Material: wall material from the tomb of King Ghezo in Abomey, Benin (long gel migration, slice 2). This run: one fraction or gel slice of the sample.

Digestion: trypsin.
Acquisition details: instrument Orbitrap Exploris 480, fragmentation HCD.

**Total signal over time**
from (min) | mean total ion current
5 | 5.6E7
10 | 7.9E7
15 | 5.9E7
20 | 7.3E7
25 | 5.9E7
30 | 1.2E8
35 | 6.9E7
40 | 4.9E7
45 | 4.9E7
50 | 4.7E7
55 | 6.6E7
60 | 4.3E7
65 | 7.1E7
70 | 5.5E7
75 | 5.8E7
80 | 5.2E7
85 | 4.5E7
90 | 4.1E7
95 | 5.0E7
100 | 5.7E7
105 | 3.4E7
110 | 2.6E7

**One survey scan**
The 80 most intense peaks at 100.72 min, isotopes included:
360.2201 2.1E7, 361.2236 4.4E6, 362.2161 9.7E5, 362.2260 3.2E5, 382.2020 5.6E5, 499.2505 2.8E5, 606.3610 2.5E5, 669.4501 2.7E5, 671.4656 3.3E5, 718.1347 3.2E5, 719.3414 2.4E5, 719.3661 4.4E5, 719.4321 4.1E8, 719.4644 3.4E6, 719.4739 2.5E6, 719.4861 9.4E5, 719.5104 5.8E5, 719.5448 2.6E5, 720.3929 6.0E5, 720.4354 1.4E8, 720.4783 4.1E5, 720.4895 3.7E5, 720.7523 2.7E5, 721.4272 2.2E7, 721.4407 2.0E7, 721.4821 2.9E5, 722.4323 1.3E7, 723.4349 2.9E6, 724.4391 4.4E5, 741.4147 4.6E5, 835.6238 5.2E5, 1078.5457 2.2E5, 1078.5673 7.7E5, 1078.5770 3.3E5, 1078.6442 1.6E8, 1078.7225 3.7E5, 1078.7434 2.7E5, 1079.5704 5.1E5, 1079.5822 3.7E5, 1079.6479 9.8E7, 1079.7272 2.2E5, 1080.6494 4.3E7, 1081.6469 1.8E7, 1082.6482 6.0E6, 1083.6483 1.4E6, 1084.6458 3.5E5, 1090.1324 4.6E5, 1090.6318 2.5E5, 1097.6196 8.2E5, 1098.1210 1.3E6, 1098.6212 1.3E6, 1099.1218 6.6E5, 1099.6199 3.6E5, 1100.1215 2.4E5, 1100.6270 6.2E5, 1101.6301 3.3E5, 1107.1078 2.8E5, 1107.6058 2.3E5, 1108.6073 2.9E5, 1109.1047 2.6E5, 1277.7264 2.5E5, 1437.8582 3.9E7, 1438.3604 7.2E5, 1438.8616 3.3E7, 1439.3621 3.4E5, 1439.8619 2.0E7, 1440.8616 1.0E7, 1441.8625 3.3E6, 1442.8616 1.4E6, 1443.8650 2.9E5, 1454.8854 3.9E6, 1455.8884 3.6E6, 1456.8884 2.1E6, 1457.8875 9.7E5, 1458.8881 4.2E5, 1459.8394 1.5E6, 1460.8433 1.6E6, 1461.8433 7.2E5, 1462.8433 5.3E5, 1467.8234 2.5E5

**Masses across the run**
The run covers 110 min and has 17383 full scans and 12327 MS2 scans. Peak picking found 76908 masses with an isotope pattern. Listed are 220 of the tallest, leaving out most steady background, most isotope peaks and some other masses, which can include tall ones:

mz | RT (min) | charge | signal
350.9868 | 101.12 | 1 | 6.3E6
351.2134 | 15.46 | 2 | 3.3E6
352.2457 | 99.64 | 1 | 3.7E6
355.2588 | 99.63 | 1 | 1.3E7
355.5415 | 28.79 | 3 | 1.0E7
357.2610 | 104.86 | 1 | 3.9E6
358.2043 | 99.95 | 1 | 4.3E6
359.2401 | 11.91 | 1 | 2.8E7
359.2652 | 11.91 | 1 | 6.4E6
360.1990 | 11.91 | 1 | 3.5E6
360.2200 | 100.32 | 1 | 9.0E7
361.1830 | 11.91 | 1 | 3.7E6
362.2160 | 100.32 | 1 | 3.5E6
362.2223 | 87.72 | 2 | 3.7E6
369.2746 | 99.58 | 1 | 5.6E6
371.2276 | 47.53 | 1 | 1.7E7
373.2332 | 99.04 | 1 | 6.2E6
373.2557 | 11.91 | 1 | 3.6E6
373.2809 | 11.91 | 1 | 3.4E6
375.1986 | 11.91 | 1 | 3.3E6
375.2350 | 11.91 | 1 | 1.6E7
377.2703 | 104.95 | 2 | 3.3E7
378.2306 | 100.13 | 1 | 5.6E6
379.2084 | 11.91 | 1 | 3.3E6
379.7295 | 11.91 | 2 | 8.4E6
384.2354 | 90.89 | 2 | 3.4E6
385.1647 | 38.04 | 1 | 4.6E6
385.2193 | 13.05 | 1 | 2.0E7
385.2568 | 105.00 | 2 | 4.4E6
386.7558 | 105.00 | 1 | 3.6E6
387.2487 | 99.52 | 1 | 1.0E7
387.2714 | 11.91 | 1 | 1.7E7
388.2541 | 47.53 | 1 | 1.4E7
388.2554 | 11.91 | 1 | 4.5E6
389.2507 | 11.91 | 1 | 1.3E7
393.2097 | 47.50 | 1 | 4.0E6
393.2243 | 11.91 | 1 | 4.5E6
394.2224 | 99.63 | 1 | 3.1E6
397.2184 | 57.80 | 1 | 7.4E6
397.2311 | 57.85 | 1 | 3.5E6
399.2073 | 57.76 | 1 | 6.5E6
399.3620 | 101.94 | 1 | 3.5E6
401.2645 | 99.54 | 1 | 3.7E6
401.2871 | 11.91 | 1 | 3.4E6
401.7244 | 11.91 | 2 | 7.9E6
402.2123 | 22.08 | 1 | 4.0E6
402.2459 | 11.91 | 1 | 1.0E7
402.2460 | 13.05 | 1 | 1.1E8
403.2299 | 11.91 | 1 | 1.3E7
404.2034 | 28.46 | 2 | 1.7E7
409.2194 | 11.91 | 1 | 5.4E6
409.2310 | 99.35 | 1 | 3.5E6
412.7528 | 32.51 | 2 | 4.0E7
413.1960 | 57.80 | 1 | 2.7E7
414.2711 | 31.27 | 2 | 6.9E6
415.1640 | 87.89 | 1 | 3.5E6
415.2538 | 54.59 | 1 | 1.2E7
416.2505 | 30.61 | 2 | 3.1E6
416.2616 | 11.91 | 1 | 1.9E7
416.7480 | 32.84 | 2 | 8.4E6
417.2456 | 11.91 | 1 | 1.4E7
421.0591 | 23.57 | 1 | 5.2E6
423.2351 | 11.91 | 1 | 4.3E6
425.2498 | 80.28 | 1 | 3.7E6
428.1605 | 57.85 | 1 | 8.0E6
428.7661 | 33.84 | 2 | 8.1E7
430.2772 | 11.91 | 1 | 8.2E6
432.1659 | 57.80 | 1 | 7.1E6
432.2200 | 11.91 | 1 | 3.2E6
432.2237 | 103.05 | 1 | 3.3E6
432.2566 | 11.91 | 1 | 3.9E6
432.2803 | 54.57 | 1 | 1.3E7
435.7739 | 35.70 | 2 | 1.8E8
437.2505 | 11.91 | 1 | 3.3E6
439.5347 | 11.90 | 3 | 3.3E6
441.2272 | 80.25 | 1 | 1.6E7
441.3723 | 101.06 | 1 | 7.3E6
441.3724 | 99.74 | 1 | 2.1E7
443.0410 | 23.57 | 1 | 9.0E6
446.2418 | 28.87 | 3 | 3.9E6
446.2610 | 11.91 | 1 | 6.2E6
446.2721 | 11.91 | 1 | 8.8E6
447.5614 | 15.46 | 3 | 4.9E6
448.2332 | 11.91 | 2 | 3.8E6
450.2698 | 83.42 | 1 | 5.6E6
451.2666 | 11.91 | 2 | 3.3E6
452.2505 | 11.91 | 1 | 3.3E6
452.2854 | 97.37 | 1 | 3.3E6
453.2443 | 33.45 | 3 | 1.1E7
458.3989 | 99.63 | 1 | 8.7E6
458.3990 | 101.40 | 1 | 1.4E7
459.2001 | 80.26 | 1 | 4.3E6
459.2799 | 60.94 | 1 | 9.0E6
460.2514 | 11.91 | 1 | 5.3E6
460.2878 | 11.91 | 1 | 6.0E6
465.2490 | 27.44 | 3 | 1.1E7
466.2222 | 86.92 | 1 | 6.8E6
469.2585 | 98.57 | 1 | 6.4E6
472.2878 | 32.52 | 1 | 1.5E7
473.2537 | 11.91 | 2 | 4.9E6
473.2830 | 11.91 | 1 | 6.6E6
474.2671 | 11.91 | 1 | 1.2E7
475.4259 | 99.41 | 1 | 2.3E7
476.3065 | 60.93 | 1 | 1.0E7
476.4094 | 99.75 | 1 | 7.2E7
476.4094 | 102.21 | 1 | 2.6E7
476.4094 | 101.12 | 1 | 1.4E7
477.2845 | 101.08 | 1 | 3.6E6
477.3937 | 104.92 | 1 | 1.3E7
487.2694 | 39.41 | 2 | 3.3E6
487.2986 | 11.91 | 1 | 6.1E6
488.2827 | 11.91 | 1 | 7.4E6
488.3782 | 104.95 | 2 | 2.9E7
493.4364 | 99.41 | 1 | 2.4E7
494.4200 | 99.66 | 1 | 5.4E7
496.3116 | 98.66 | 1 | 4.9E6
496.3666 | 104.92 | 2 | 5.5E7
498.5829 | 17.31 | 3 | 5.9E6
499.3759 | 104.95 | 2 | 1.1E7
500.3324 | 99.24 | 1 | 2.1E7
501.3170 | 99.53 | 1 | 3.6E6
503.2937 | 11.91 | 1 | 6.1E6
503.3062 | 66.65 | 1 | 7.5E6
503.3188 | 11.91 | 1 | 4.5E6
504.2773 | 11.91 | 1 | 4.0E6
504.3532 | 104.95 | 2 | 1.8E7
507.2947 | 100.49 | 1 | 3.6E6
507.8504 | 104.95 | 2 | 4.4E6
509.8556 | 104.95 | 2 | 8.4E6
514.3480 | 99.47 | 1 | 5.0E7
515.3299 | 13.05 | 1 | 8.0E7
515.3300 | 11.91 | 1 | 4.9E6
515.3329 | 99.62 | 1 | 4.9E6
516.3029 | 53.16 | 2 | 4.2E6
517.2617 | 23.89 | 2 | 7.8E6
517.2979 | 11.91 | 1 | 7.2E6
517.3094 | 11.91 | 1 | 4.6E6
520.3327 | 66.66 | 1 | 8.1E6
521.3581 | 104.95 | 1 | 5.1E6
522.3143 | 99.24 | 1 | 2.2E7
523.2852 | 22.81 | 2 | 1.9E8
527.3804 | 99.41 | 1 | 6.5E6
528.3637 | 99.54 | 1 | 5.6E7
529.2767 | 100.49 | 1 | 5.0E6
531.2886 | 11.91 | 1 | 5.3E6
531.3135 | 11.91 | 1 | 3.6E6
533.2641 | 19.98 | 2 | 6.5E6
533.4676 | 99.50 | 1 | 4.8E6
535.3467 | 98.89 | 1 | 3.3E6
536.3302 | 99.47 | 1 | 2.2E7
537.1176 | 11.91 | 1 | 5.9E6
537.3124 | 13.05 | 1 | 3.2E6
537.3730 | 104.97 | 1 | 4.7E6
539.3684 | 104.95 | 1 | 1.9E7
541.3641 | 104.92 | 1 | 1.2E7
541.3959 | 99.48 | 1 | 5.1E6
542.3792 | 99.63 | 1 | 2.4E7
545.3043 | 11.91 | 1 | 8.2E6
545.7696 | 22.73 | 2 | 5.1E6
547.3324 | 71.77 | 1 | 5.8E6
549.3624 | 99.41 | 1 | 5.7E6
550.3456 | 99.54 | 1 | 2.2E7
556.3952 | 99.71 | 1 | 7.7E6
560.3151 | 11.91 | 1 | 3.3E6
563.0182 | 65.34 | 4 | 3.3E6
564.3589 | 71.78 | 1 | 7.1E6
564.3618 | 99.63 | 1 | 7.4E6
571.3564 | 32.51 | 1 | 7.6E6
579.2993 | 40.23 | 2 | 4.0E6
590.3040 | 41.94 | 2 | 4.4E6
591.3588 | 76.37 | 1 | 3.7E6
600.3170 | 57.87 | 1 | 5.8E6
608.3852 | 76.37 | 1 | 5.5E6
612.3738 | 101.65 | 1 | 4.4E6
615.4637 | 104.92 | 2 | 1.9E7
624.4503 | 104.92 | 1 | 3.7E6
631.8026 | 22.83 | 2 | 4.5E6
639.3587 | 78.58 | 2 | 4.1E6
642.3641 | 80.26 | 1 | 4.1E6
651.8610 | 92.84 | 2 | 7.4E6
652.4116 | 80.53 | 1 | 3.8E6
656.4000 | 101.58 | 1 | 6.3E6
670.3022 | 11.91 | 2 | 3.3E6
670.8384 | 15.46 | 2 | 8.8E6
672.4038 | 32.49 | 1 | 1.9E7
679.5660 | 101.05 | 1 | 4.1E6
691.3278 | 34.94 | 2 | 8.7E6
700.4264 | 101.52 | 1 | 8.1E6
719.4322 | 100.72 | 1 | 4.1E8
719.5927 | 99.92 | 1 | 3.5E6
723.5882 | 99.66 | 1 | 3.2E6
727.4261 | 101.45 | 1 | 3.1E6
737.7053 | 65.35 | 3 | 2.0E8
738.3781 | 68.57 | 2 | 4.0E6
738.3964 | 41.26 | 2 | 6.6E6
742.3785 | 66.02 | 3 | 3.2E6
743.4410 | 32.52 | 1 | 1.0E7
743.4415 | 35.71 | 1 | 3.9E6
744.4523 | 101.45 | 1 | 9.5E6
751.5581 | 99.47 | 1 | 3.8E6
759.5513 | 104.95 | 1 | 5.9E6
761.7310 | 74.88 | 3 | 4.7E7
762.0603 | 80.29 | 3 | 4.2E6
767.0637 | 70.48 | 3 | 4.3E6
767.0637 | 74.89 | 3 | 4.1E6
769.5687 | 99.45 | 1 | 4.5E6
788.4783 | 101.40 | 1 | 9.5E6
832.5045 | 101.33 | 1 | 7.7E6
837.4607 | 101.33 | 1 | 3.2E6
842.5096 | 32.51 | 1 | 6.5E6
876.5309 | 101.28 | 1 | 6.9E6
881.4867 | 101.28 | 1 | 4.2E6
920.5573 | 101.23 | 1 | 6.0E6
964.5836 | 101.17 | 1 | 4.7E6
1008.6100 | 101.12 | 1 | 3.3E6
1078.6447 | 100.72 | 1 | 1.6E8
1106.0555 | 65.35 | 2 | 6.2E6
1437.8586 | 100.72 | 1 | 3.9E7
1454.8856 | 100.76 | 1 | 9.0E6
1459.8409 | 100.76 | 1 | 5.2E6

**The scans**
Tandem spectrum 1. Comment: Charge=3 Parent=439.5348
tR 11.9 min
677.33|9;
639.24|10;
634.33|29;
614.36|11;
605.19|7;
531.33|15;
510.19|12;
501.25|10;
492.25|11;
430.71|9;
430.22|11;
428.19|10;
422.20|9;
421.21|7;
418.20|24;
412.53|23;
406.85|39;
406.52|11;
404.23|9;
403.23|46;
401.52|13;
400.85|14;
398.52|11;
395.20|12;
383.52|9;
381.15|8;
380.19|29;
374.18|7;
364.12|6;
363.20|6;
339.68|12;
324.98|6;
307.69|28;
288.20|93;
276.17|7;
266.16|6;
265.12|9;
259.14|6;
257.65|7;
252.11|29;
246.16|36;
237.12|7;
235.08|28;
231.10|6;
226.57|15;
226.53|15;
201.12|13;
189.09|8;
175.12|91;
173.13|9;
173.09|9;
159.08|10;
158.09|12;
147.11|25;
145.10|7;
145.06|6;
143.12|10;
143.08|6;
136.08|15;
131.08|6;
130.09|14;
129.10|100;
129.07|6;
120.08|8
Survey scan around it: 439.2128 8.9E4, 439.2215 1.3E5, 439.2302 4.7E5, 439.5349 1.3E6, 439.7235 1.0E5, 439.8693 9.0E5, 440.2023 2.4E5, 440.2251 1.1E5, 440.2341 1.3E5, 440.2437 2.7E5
Peak annotations:
m/z 158.09: y1-NH3
m/z 175.12: y1
m/z 235.08: b2-NH3
m/z 252.11: b2
m/z 257.65: y4-NH3++
m/z 266.16: y4++
m/z 288.20: y2
m/z 307.69: y5-CH4SO++
m/z 339.68: y5++
m/z 364.12: b3-NH3
m/z 381.15: b3
m/z 395.20: y6-H2O++
m/z 401.52: y9+++
m/z 403.23: y3
m/z 418.20: prec-CH4SO+++
m/z 510.19: b4
m/z 531.33: y4
m/z 614.36: y5-CH4SO
m/z 639.24: b5
Call: NHEEEM[Oxidation]KDLR
Estimated confidence: confident

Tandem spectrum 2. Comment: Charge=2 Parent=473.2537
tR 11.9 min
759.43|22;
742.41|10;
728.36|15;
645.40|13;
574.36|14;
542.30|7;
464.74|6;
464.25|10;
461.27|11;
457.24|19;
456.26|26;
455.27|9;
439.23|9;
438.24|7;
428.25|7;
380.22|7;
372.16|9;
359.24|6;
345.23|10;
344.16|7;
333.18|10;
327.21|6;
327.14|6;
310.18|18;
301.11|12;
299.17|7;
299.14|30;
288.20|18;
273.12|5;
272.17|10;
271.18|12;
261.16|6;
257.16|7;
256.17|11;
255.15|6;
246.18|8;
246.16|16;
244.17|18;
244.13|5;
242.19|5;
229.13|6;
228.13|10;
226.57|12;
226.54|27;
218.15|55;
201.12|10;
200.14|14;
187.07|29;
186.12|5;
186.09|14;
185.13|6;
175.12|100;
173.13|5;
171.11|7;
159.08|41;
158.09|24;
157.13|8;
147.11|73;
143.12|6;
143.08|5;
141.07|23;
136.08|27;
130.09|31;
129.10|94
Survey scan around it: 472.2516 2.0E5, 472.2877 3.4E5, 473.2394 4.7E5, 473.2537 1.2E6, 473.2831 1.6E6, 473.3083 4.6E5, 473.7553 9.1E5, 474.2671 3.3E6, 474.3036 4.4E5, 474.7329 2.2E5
Peak annotations:
m/z 129.10: y1-H2O
m/z 130.09: y1-NH3
m/z 147.11: y1
m/z 159.08: a2
m/z 187.07: b2
m/z 200.14: y2-H2O
m/z 201.12: y2-NH3
m/z 218.15: y2
m/z 273.12: a3
m/z 301.11: b3
m/z 333.18: y3
m/z 344.16: a4
m/z 372.16: b4
m/z 380.22: y7++
m/z 461.27: y4
m/z 464.25: prec-H2O++
m/z 464.74: prec-NH3++
m/z 574.36: y5
m/z 645.40: y6
m/z 728.36: b7
m/z 742.41: y7-NH3
m/z 759.43: y7
Call: GENALKDAK
Estimated confidence: confident

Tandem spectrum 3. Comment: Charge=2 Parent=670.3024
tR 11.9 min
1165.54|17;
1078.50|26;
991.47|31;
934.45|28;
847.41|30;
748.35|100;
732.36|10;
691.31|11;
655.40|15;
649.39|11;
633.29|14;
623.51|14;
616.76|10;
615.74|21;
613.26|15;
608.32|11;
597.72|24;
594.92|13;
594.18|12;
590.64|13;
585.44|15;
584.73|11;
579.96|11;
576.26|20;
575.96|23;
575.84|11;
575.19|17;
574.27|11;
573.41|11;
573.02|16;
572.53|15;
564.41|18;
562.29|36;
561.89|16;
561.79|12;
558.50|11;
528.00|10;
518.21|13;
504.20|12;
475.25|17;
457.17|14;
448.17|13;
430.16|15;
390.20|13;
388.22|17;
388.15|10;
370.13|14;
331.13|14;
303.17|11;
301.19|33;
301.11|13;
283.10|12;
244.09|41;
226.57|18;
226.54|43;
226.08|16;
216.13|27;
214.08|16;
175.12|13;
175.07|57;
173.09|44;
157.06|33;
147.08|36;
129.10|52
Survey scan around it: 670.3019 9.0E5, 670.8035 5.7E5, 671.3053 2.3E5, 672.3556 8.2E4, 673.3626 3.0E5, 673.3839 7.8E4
Peak annotations:
m/z 147.08: a2
m/z 157.06: b2-H2O
m/z 173.09: y2
m/z 175.07: b2
m/z 216.13: internal-SK
m/z 244.09: b3-H2O
m/z 301.19: y3
m/z 303.17: internal-SSK
m/z 331.13: b4-H2O
m/z 388.15: b5-H2O
m/z 388.22: y4
m/z 390.20: internal-SSSK
m/z 475.25: y5
m/z 562.29: y6
m/z 574.27: y13-H2O++
m/z 748.35: y8
m/z 847.41: y9
m/z 934.45: y10
m/z 991.47: y11
m/z 1078.50: y12
m/z 1165.54: y13
Call: SSSSGSVGESSSKGP
Estimated confidence: confident

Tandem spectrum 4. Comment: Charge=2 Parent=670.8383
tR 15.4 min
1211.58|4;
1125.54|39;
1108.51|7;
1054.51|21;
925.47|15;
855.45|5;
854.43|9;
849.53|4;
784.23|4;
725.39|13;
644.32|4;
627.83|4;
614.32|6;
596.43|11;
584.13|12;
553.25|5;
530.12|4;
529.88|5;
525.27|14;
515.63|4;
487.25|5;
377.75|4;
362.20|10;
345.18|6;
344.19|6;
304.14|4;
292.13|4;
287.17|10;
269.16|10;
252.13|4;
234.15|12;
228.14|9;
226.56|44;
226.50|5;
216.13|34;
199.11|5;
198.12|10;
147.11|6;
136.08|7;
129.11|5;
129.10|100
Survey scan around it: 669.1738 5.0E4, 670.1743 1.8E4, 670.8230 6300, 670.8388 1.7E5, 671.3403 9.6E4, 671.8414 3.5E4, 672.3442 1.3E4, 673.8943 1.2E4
Peak annotations:
m/z 129.10: y1-H2O
m/z 136.08: Imm-Y
m/z 147.11: y1
m/z 198.12: b2-H2O
m/z 199.11: b2-NH3
m/z 216.13: b2
m/z 234.15: y2
m/z 269.16: b3-H2O
m/z 287.17: b3
m/z 292.13: internal-YQ
m/z 344.19: y3-H2O
m/z 345.18: y3-NH3
m/z 362.20: y3
m/z 487.25: b5
m/z 525.27: y4
m/z 725.39: y6
m/z 854.43: y7
m/z 925.47: y8
m/z 1054.51: y9
m/z 1108.51: y10-NH3
m/z 1125.54: y10
Call: SKAEAESLYQSK
Estimated confidence: confident

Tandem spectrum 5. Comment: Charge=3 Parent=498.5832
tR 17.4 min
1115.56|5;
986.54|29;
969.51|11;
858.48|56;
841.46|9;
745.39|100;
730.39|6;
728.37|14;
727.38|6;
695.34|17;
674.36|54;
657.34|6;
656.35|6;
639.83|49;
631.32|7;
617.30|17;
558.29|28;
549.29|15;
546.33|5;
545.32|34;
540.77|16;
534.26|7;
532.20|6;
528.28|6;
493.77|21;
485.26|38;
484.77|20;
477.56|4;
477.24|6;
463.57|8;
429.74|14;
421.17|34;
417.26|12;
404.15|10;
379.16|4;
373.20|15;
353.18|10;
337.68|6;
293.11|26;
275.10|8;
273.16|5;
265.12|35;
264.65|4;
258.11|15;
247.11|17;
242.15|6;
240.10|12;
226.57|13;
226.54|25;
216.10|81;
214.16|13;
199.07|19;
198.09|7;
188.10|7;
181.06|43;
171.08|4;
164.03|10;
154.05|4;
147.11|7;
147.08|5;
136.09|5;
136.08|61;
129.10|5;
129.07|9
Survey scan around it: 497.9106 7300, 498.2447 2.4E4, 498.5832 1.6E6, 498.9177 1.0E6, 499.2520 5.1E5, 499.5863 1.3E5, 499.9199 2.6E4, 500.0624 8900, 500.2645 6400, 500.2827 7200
Peak annotations:
m/z 129.10: y1-H2O
m/z 136.08: Imm-Y
m/z 147.11: y1
m/z 188.10: a2
m/z 198.09: b2-H2O
m/z 199.07: b2-NH3
m/z 214.16: internal-QL-CO
m/z 216.10: b2
m/z 240.10: internal-EQ-H2O
m/z 242.15: internal-QL
m/z 258.11: internal-EQ
m/z 264.65: y4-NH3++
m/z 265.12: internal-YE-CO
m/z 273.16: y4++
m/z 275.10: internal-YE-H2O
m/z 293.11: internal-YE
m/z 337.68: y5++
m/z 373.20: y6++
m/z 379.16: b3
m/z 417.26: y3
m/z 421.17: internal-QYE
m/z 429.74: y7++
m/z 484.77: y8-H2O++
m/z 485.26: y8-NH3++
m/z 493.77: y8++
m/z 534.26: internal-YEQL
m/z 545.32: y4
m/z 549.29: y9-H2O++
m/z 558.29: y9++
m/z 639.83: y10++
m/z 656.35: y5-H2O
m/z 657.34: y5-NH3
m/z 674.36: y5
m/z 695.34: y11-NH3++
m/z 727.38: y6-H2O
m/z 728.37: y6-NH3
m/z 745.39: y6
m/z 841.46: y7-NH3
m/z 858.48: y7
m/z 969.51: y8-NH3
m/z 986.54: y8
Call: SQYEQLAEQNRK
Estimated confidence: confident

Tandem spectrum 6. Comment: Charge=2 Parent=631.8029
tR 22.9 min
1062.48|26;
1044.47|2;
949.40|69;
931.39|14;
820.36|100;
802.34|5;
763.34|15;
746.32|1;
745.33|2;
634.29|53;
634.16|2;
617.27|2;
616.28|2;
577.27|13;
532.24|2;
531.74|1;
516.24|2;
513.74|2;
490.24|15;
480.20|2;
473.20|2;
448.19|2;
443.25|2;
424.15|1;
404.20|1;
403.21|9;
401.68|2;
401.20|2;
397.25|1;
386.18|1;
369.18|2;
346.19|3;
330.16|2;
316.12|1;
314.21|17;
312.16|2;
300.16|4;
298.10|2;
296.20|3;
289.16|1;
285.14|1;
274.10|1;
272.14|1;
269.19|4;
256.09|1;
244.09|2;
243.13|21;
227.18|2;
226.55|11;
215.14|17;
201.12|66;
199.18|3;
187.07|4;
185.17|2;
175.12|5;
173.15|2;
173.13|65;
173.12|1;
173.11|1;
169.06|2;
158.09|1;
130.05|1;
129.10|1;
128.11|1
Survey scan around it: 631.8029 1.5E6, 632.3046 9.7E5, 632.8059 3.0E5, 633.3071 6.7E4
Peak annotations:
m/z 158.09: y1-NH3
m/z 169.06: internal-EG-H2O
m/z 173.13: a2
m/z 175.12: y1
m/z 187.07: internal-EG
m/z 199.18: internal-LL-CO
m/z 201.12: b2
m/z 215.14: internal-LE-CO
m/z 227.18: internal-LL
m/z 243.13: internal-LE
m/z 244.09: internal-GEG
m/z 256.09: internal-EGS-H2O
m/z 272.14: y3-NH3
m/z 274.10: internal-EGS
m/z 289.16: y3
m/z 296.20: b3-H2O
m/z 298.10: internal-EGE-H2O
m/z 300.16: internal-LEG
m/z 314.21: b3
m/z 316.12: internal-EGE
m/z 346.19: y4
m/z 386.18: y5-NH3
m/z 401.68: y10-H2O++
m/z 403.21: y5
m/z 443.25: b4
m/z 490.24: y6
m/z 531.74: y12++
m/z 532.24: y12++ M+1
m/z 577.27: y7
m/z 616.28: y8-H2O
m/z 617.27: y8-NH3
m/z 634.29: y8
m/z 763.34: y9
m/z 802.34: y10-H2O
m/z 820.36: y10
m/z 931.39: y11-H2O
m/z 949.40: y11
m/z 1044.47: y12-H2O
m/z 1062.48: y12
Call: SLLEGEGSSGGGGR
Estimated confidence: confident

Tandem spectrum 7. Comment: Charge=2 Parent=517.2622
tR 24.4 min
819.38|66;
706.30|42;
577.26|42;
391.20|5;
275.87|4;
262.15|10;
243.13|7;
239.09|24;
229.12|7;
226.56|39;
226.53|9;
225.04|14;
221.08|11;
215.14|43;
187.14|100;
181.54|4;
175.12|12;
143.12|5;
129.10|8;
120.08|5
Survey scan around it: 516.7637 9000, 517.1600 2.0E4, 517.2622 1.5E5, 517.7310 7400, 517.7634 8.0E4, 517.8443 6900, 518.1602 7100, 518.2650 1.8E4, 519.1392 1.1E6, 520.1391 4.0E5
Peak annotations:
m/z 175.12: y1
m/z 187.14: a2
m/z 215.14: b2
m/z 243.13: internal-LE
m/z 262.15: y2
m/z 391.20: y3
m/z 577.26: y5
m/z 706.30: y6
m/z 819.38: y7
Call: TLLEGEESR
Estimated confidence: confident

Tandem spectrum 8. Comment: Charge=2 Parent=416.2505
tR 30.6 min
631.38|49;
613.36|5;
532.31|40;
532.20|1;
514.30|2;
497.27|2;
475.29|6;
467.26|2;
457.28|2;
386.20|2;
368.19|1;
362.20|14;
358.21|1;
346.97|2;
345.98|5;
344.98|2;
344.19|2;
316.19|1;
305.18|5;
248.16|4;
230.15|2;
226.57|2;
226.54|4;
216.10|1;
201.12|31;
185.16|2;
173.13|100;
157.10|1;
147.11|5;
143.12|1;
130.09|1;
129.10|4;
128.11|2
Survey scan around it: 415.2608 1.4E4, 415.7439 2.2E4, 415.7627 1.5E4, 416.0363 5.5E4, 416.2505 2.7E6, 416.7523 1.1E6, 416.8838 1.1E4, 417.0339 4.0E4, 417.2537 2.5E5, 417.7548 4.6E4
Peak annotations:
m/z 129.10: y1-H2O
m/z 130.09: y1-NH3
m/z 147.11: y1
m/z 157.10: internal-VG
m/z 173.13: a2
m/z 201.12: b2
m/z 216.10: internal-GGT
m/z 230.15: y2-H2O
m/z 248.16: y2
m/z 305.18: y3
m/z 316.19: y7++
m/z 344.19: y4-H2O
m/z 362.20: y4
m/z 457.28: y5-H2O
m/z 475.29: y5
m/z 514.30: y6-H2O
m/z 532.31: y6
m/z 613.36: y7-H2O
m/z 631.38: y7
Call: SLVGLGGTK
Estimated confidence: confident

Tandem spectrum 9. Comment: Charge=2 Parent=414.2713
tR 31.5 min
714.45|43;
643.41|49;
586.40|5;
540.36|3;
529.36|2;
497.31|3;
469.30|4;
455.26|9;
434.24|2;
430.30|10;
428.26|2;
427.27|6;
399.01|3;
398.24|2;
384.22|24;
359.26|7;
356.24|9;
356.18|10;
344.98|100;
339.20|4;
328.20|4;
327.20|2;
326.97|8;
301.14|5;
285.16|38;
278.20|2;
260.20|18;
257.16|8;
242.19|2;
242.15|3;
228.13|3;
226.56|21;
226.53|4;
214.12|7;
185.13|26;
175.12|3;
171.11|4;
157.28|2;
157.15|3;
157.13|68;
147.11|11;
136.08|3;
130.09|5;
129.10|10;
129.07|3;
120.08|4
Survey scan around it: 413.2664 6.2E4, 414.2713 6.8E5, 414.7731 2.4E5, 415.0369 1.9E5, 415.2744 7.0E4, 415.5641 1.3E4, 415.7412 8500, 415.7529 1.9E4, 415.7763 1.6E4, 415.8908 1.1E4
Peak annotations:
m/z 129.07: internal-AG
m/z 129.10: y1-H2O
m/z 130.09: y1-NH3
m/z 147.11: y1
m/z 157.13: a2
m/z 171.11: internal-VA
m/z 185.13: b2
m/z 214.12: internal-GGV
m/z 228.13: internal-GVA
m/z 242.15: b3
m/z 242.19: y2-H2O
m/z 260.20: y2
m/z 285.16: internal-AGGV
m/z 327.20: internal-GVAV
m/z 359.26: y3
m/z 398.24: b5
m/z 430.30: y4
m/z 586.40: y6
m/z 643.41: y7
m/z 714.45: y8
Call: LAGGVAVIK
Estimated confidence: confident

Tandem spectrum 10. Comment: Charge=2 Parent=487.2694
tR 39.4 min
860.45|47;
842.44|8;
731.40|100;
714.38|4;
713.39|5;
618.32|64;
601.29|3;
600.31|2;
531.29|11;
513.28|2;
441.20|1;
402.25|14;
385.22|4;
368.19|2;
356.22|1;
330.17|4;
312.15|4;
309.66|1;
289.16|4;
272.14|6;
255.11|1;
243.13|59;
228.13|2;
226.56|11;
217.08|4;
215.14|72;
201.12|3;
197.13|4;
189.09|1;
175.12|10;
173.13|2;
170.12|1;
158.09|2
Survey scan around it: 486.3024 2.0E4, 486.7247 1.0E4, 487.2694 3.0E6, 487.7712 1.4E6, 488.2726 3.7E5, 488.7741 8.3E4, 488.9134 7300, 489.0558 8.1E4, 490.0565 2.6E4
Peak annotations:
m/z 158.09: y1-NH3
m/z 173.13: internal-IS-CO
m/z 175.12: y1
m/z 189.09: internal-SE-CO
m/z 201.12: internal-IS
m/z 215.14: a2
m/z 217.08: internal-SE
m/z 228.13: internal-LN
m/z 243.13: b2
m/z 272.14: y2-NH3
m/z 289.16: y2
m/z 309.66: y5++
m/z 312.15: internal-EIS-H2O
m/z 330.17: internal-EIS
m/z 356.22: b3
m/z 385.22: y3-NH3
m/z 402.25: y3
m/z 513.28: y4-H2O
m/z 531.29: y4
m/z 600.31: y5-H2O
m/z 601.29: y5-NH3
m/z 618.32: y5
m/z 713.39: y6-H2O
m/z 714.38: y6-NH3
m/z 731.40: y6
m/z 842.44: y7-H2O
m/z 860.45: y7
Call: IEISELNR
Estimated confidence: confident

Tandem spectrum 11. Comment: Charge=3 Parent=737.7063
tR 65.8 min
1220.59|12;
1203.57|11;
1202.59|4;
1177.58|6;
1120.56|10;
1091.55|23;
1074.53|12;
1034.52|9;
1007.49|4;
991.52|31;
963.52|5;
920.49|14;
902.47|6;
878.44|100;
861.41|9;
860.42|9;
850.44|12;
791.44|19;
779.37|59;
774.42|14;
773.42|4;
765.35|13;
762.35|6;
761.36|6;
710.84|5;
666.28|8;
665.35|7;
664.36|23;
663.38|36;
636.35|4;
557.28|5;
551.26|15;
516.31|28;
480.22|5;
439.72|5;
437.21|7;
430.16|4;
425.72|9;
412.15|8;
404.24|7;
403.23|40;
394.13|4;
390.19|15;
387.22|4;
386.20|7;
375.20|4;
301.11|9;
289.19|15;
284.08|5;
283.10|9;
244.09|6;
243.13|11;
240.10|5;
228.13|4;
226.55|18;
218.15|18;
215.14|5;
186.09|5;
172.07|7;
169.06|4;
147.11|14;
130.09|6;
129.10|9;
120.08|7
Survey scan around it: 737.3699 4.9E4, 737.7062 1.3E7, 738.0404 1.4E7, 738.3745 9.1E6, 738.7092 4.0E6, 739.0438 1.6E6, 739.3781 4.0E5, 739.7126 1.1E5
Peak annotations:
m/z 120.08: Imm-F
m/z 129.10: y1-H2O
m/z 130.09: y1-NH3
m/z 147.11: y1
m/z 172.07: internal-GN
m/z 186.09: internal-NA
m/z 215.14: internal-LE-CO
m/z 218.15: y2
m/z 228.13: internal-NI
m/z 243.13: internal-LE
m/z 244.09: internal-NE
m/z 283.10: internal-EGN-H2O
m/z 289.19: y3
m/z 301.11: internal-EGN
m/z 375.20: internal-FIN
m/z 386.20: y4-NH3
m/z 390.19: b7++
m/z 403.23: y4
m/z 430.16: internal-EGNE
m/z 437.21: b4
m/z 439.72: b8++
m/z 480.22: internal-HNID
m/z 516.31: y5
m/z 551.26: b5
m/z 663.38: y6
m/z 710.84: b13++
m/z 761.36: b7-H2O
m/z 774.42: y7-NH3
m/z 779.37: b7
m/z 791.44: y7
m/z 850.44: a8
m/z 860.42: b8-H2O
m/z 861.41: b8-NH3
m/z 878.44: b8
m/z 902.47: y8-H2O
m/z 920.49: y8
m/z 963.52: a9
m/z 991.52: b9
m/z 1034.52: y9
m/z 1074.53: y10-NH3
m/z 1091.55: y10
m/z 1120.56: b10
m/z 1177.58: b11
m/z 1202.59: y11-H2O
m/z 1203.57: y11-NH3
m/z 1220.59: y11
Call: LGEHNIDVLEGNEQFINAAK
Estimated confidence: confident

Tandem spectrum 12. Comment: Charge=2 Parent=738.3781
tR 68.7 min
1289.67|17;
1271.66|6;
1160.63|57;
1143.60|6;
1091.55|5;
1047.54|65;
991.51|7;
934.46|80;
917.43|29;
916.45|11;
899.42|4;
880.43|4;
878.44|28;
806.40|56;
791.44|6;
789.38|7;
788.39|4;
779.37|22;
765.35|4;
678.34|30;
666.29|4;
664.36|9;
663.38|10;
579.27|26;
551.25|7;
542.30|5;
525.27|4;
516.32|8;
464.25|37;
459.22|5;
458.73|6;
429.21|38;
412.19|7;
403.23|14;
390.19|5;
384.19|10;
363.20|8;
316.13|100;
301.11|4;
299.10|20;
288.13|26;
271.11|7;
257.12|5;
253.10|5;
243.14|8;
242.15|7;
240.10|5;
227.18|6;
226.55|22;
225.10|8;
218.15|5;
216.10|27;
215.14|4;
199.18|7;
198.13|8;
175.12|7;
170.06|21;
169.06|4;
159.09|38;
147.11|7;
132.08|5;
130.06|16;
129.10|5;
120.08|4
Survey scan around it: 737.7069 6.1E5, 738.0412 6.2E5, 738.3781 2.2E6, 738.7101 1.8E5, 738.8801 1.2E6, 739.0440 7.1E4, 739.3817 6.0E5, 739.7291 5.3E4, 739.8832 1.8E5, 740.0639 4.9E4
Peak annotations:
m/z 159.09: Imm-W
m/z 175.12: y1
m/z 199.18: internal-LL-CO
m/z 227.18: internal-LL
m/z 242.15: internal-LQ
m/z 257.12: internal-QQ
m/z 288.13: a2
m/z 316.13: b2
m/z 363.20: y3
m/z 429.21: b3
m/z 458.73: y8-H2O++
m/z 459.22: y8-NH3++
m/z 464.25: y4
m/z 542.30: b4
m/z 579.27: y5
m/z 678.34: y6
m/z 788.39: y7-H2O
m/z 789.38: y7-NH3
m/z 806.40: y7
m/z 916.45: y8-H2O
m/z 917.43: y8-NH3
m/z 934.46: y8
m/z 1047.54: y9
m/z 1143.60: y10-NH3
m/z 1160.63: y10
m/z 1271.66: y11-H2O
m/z 1289.67: y11
Call: WELLQQVDTSTR
Estimated confidence: confident
Another precursor seems to contribute: LGEHNIDVLEGNEQFINAAK (3+, m/z 737.71): y1 147.11, y2 218.15, y4 403.23, y5 516.32, b5 551.25, y6 663.38, b7 779.37, y7 791.44, b8 878.44, y10 1091.55

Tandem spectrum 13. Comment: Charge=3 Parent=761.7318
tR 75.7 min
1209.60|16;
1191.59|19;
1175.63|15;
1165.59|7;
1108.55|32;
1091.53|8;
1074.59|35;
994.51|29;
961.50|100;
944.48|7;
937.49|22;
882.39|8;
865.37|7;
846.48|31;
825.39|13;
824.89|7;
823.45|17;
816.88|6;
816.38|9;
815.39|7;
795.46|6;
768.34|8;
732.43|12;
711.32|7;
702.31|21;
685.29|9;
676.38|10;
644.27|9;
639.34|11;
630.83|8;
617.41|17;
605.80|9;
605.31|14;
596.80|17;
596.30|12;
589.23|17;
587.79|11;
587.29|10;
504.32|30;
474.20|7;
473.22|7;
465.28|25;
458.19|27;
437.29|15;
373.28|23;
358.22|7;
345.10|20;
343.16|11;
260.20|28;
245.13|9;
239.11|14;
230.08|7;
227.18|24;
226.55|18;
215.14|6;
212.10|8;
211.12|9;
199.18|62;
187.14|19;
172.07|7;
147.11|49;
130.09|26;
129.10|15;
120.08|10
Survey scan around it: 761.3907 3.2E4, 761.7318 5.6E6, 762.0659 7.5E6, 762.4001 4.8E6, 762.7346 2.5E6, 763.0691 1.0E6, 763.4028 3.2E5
Peak annotations:
m/z 120.08: Imm-F
m/z 129.10: y1-H2O
m/z 130.09: y1-NH3
m/z 147.11: y1
m/z 172.07: internal-NG
m/z 187.14: y3++
m/z 199.18: a2
m/z 211.12: internal-TH-CO
m/z 212.10: internal-PN
m/z 215.14: internal-IT
m/z 227.18: b2
m/z 230.08: internal-DN
m/z 239.11: internal-TH
m/z 245.13: internal-IM
m/z 260.20: y2
m/z 343.16: internal-LDN
m/z 345.10: internal-DND
m/z 358.22: internal-IML
m/z 373.28: y3
m/z 437.29: a4
m/z 458.19: internal-LDND
m/z 465.28: b4
m/z 504.32: y4
m/z 596.30: b11-H2O++
m/z 596.80: b11-NH3++
m/z 605.31: b11++
m/z 617.41: y5
m/z 676.38: b6
m/z 732.43: y6
m/z 795.46: a7
m/z 823.45: b7
m/z 824.89: b15-H2O++
m/z 825.39: b15-NH3++
m/z 846.48: y7
m/z 937.49: b8
m/z 944.48: y8-NH3
m/z 961.50: y8
m/z 994.51: b9
m/z 1074.59: y9
m/z 1091.53: b10-NH3
m/z 1108.55: b10
m/z 1175.63: y10
m/z 1191.59: b11-H2O
m/z 1209.60: b11
Call: IITHPNFNGNTLDNDIMLIK
Estimated confidence: confident

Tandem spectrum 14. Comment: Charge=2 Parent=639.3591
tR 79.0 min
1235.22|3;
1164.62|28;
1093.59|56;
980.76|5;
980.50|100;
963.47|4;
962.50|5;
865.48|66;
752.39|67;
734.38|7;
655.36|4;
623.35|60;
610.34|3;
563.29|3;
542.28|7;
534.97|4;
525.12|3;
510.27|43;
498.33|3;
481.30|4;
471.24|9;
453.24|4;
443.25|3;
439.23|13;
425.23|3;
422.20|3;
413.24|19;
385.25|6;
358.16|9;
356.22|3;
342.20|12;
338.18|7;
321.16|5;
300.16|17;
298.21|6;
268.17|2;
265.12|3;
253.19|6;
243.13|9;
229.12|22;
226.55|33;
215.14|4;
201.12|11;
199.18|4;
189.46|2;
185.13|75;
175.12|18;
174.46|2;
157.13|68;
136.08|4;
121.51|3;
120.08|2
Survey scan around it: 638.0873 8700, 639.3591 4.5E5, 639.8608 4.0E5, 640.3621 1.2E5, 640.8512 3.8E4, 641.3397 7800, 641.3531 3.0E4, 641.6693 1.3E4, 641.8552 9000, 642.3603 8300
Peak annotations:
m/z 136.08: Imm-Y
m/z 157.13: a2
m/z 175.12: y1
m/z 185.13: b2
m/z 201.12: internal-LD-CO
m/z 215.14: internal-IE-CO
m/z 229.12: internal-LD
m/z 243.13: internal-IE
m/z 265.12: internal-TY
m/z 298.21: b3
m/z 300.16: internal-ALD
m/z 321.16: y2-NH3
m/z 338.18: y2
m/z 342.20: internal-LDI
m/z 356.22: internal-IEI
m/z 358.16: internal-DIE
m/z 385.25: a4
m/z 413.24: b4
m/z 422.20: y3-NH3
m/z 439.23: y3
m/z 471.24: internal-LDIE
m/z 510.27: y4
m/z 623.35: y5
m/z 655.36: b6
m/z 734.38: y6-H2O
m/z 752.39: y6
m/z 865.48: y7
m/z 962.50: y8-H2O
m/z 980.50: y8
m/z 1093.59: y9
m/z 1164.62: y10
Call: LALDIEIATYR
Estimated confidence: possible
Next best: LALDLEIATYR [possible]

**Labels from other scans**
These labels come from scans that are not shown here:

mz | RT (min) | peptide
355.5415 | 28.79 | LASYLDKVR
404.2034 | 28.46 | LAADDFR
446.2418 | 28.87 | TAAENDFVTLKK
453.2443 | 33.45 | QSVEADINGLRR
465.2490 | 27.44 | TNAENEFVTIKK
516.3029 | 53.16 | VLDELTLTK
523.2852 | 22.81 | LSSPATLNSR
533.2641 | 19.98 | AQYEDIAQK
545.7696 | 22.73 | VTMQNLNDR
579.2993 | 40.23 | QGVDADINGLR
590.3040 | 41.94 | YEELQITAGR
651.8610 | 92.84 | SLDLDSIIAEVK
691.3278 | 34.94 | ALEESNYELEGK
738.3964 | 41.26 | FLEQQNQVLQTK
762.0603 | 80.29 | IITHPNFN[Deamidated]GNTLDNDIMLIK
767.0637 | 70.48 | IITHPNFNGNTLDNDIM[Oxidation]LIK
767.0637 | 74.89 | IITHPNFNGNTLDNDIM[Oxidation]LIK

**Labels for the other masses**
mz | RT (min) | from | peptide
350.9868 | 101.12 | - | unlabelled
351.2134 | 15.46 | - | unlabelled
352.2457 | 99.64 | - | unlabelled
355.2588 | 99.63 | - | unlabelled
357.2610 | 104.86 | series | likely an ethoxylated polymer, in a series with steps of C2H4O
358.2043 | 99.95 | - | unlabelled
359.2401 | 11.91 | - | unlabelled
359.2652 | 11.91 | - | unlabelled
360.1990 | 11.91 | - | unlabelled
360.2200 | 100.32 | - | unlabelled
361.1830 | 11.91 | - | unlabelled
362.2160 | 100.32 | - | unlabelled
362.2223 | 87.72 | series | likely an ethoxylated polymer, in a series with steps of C2H4O
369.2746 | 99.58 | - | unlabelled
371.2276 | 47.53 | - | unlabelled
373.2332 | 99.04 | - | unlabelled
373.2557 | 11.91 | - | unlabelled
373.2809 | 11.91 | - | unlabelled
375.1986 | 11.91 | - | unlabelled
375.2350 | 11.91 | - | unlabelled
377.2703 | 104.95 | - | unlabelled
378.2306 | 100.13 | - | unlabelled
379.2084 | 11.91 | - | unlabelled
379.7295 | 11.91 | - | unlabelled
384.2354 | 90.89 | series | likely an ethoxylated polymer, in a series with steps of C2H4O
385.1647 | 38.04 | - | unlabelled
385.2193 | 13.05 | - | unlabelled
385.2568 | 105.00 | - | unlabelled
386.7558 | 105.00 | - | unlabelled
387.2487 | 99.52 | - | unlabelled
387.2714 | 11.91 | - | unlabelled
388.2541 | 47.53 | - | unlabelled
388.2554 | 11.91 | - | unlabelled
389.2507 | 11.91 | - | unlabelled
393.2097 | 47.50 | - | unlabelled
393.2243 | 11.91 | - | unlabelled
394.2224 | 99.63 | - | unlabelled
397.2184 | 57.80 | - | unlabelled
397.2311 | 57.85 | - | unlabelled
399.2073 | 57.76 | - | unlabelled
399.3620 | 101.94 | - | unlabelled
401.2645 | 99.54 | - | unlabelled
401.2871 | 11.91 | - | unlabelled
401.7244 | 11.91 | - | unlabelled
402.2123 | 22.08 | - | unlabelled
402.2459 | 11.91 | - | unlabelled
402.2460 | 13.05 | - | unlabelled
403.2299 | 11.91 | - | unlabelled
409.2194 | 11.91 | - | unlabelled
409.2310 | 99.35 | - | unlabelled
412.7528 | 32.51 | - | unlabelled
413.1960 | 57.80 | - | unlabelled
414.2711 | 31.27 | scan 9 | LAGGVAVIK
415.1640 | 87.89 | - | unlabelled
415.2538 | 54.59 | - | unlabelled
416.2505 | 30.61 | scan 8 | SLVGLGGTK
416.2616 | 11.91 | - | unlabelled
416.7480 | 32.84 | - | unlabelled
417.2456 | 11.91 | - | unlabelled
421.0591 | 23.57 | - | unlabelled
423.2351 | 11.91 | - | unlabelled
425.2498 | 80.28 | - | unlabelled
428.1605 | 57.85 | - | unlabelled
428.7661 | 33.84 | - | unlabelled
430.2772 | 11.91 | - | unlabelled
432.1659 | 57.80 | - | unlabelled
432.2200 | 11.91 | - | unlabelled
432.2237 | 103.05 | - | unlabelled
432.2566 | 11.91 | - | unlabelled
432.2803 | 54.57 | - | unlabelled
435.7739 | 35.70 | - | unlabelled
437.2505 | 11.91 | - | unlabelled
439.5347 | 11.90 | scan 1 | NHEEEM[Oxidation]KDLR
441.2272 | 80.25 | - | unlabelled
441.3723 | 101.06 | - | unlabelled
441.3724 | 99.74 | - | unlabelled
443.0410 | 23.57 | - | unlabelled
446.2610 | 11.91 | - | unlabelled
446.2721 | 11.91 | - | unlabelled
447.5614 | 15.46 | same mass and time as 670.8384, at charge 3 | SKAEAESLYQSK
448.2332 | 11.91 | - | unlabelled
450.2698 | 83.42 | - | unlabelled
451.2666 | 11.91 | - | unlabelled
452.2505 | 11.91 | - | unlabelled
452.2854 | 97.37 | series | likely an ethoxylated polymer, in a series with steps of C2H4O
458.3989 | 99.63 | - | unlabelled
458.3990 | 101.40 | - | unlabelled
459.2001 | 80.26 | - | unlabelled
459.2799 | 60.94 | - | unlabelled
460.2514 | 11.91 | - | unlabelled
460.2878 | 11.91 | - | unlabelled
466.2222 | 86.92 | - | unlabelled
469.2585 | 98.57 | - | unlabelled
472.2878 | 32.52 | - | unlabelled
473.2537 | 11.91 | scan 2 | GENALKDAK
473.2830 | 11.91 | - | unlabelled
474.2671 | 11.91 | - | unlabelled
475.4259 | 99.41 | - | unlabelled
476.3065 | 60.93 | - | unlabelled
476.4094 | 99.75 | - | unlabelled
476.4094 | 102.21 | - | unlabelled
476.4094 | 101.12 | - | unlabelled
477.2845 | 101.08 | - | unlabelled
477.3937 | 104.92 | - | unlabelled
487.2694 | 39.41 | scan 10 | IEISELNR
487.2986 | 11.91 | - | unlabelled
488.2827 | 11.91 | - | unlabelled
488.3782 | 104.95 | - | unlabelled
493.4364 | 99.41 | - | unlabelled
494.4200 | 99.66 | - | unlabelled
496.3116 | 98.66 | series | likely an ethoxylated polymer, in a series with steps of C2H4O
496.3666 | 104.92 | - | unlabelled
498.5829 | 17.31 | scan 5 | SQYEQLAEQNRK
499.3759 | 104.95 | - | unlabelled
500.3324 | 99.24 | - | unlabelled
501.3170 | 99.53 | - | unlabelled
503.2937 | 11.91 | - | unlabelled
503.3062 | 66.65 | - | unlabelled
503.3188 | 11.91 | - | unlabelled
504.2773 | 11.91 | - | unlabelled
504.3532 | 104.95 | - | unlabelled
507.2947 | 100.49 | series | likely an ethoxylated polymer, in a series with steps of C2H4O
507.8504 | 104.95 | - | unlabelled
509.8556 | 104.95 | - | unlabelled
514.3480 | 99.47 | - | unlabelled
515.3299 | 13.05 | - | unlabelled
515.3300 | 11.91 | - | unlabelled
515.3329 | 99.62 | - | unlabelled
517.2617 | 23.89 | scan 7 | TLLEGEESR
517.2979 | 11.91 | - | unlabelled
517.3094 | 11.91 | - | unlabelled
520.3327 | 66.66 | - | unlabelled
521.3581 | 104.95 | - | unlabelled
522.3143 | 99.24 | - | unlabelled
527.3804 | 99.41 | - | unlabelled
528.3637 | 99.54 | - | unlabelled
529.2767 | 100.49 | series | likely an ethoxylated polymer, in a series with steps of C2H4O
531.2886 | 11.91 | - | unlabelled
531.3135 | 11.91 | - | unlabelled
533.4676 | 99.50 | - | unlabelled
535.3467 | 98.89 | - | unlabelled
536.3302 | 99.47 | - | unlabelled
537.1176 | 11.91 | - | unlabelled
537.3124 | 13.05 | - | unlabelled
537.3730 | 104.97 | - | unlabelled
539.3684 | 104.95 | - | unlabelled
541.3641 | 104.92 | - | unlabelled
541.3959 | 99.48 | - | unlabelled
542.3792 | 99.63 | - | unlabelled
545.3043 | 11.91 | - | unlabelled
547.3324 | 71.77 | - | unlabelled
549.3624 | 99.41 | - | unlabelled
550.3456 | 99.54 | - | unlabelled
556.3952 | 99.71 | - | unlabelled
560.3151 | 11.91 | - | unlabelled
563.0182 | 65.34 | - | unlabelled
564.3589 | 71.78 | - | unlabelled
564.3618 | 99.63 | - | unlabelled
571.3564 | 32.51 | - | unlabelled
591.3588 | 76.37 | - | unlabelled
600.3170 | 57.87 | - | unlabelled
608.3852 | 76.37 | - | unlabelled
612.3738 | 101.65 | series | likely an ethoxylated polymer, in a series with steps of C2H4O
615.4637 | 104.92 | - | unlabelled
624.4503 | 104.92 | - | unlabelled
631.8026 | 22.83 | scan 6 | SLLEGEGSSGGGGR
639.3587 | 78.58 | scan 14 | LALDIEIATYR (I or L uncertain)
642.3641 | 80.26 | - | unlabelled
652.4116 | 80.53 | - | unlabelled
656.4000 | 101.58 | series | likely an ethoxylated polymer, in a series with steps of C2H4O
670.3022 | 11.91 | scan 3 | SSSSGSVGESSSKGP
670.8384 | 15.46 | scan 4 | SKAEAESLYQSK
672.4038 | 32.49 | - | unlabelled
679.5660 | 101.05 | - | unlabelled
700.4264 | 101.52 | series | likely an ethoxylated polymer, in a series with steps of C2H4O
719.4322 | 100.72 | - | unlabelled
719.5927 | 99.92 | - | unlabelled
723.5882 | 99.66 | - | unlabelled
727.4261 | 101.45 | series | likely an ethoxylated polymer, in a series with steps of C2H4O
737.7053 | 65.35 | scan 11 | LGEHNIDVLEGNEQFINAAK
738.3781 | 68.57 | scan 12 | WELLQQVDTSTR
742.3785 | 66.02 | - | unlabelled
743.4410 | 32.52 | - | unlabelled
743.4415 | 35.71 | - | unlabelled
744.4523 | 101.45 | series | likely an ethoxylated polymer, in a series with steps of C2H4O
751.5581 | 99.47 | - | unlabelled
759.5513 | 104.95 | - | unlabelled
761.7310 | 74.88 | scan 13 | IITHPNFNGNTLDNDIMLIK
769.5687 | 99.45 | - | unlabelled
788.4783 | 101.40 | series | likely an ethoxylated polymer, in a series with steps of C2H4O
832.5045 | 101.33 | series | likely an ethoxylated polymer, in a series with steps of C2H4O
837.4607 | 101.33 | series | likely an ethoxylated polymer, in a series with steps of C2H4O
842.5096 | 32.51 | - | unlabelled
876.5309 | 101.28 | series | likely an ethoxylated polymer, in a series with steps of C2H4O
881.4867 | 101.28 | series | likely an ethoxylated polymer, in a series with steps of C2H4O
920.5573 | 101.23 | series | likely an ethoxylated polymer, in a series with steps of C2H4O
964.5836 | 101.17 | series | likely an ethoxylated polymer, in a series with steps of C2H4O
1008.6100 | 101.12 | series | likely an ethoxylated polymer, in a series with steps of C2H4O
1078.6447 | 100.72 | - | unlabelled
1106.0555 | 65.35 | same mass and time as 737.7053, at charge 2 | LGEHNIDVLEGNEQFINAAK
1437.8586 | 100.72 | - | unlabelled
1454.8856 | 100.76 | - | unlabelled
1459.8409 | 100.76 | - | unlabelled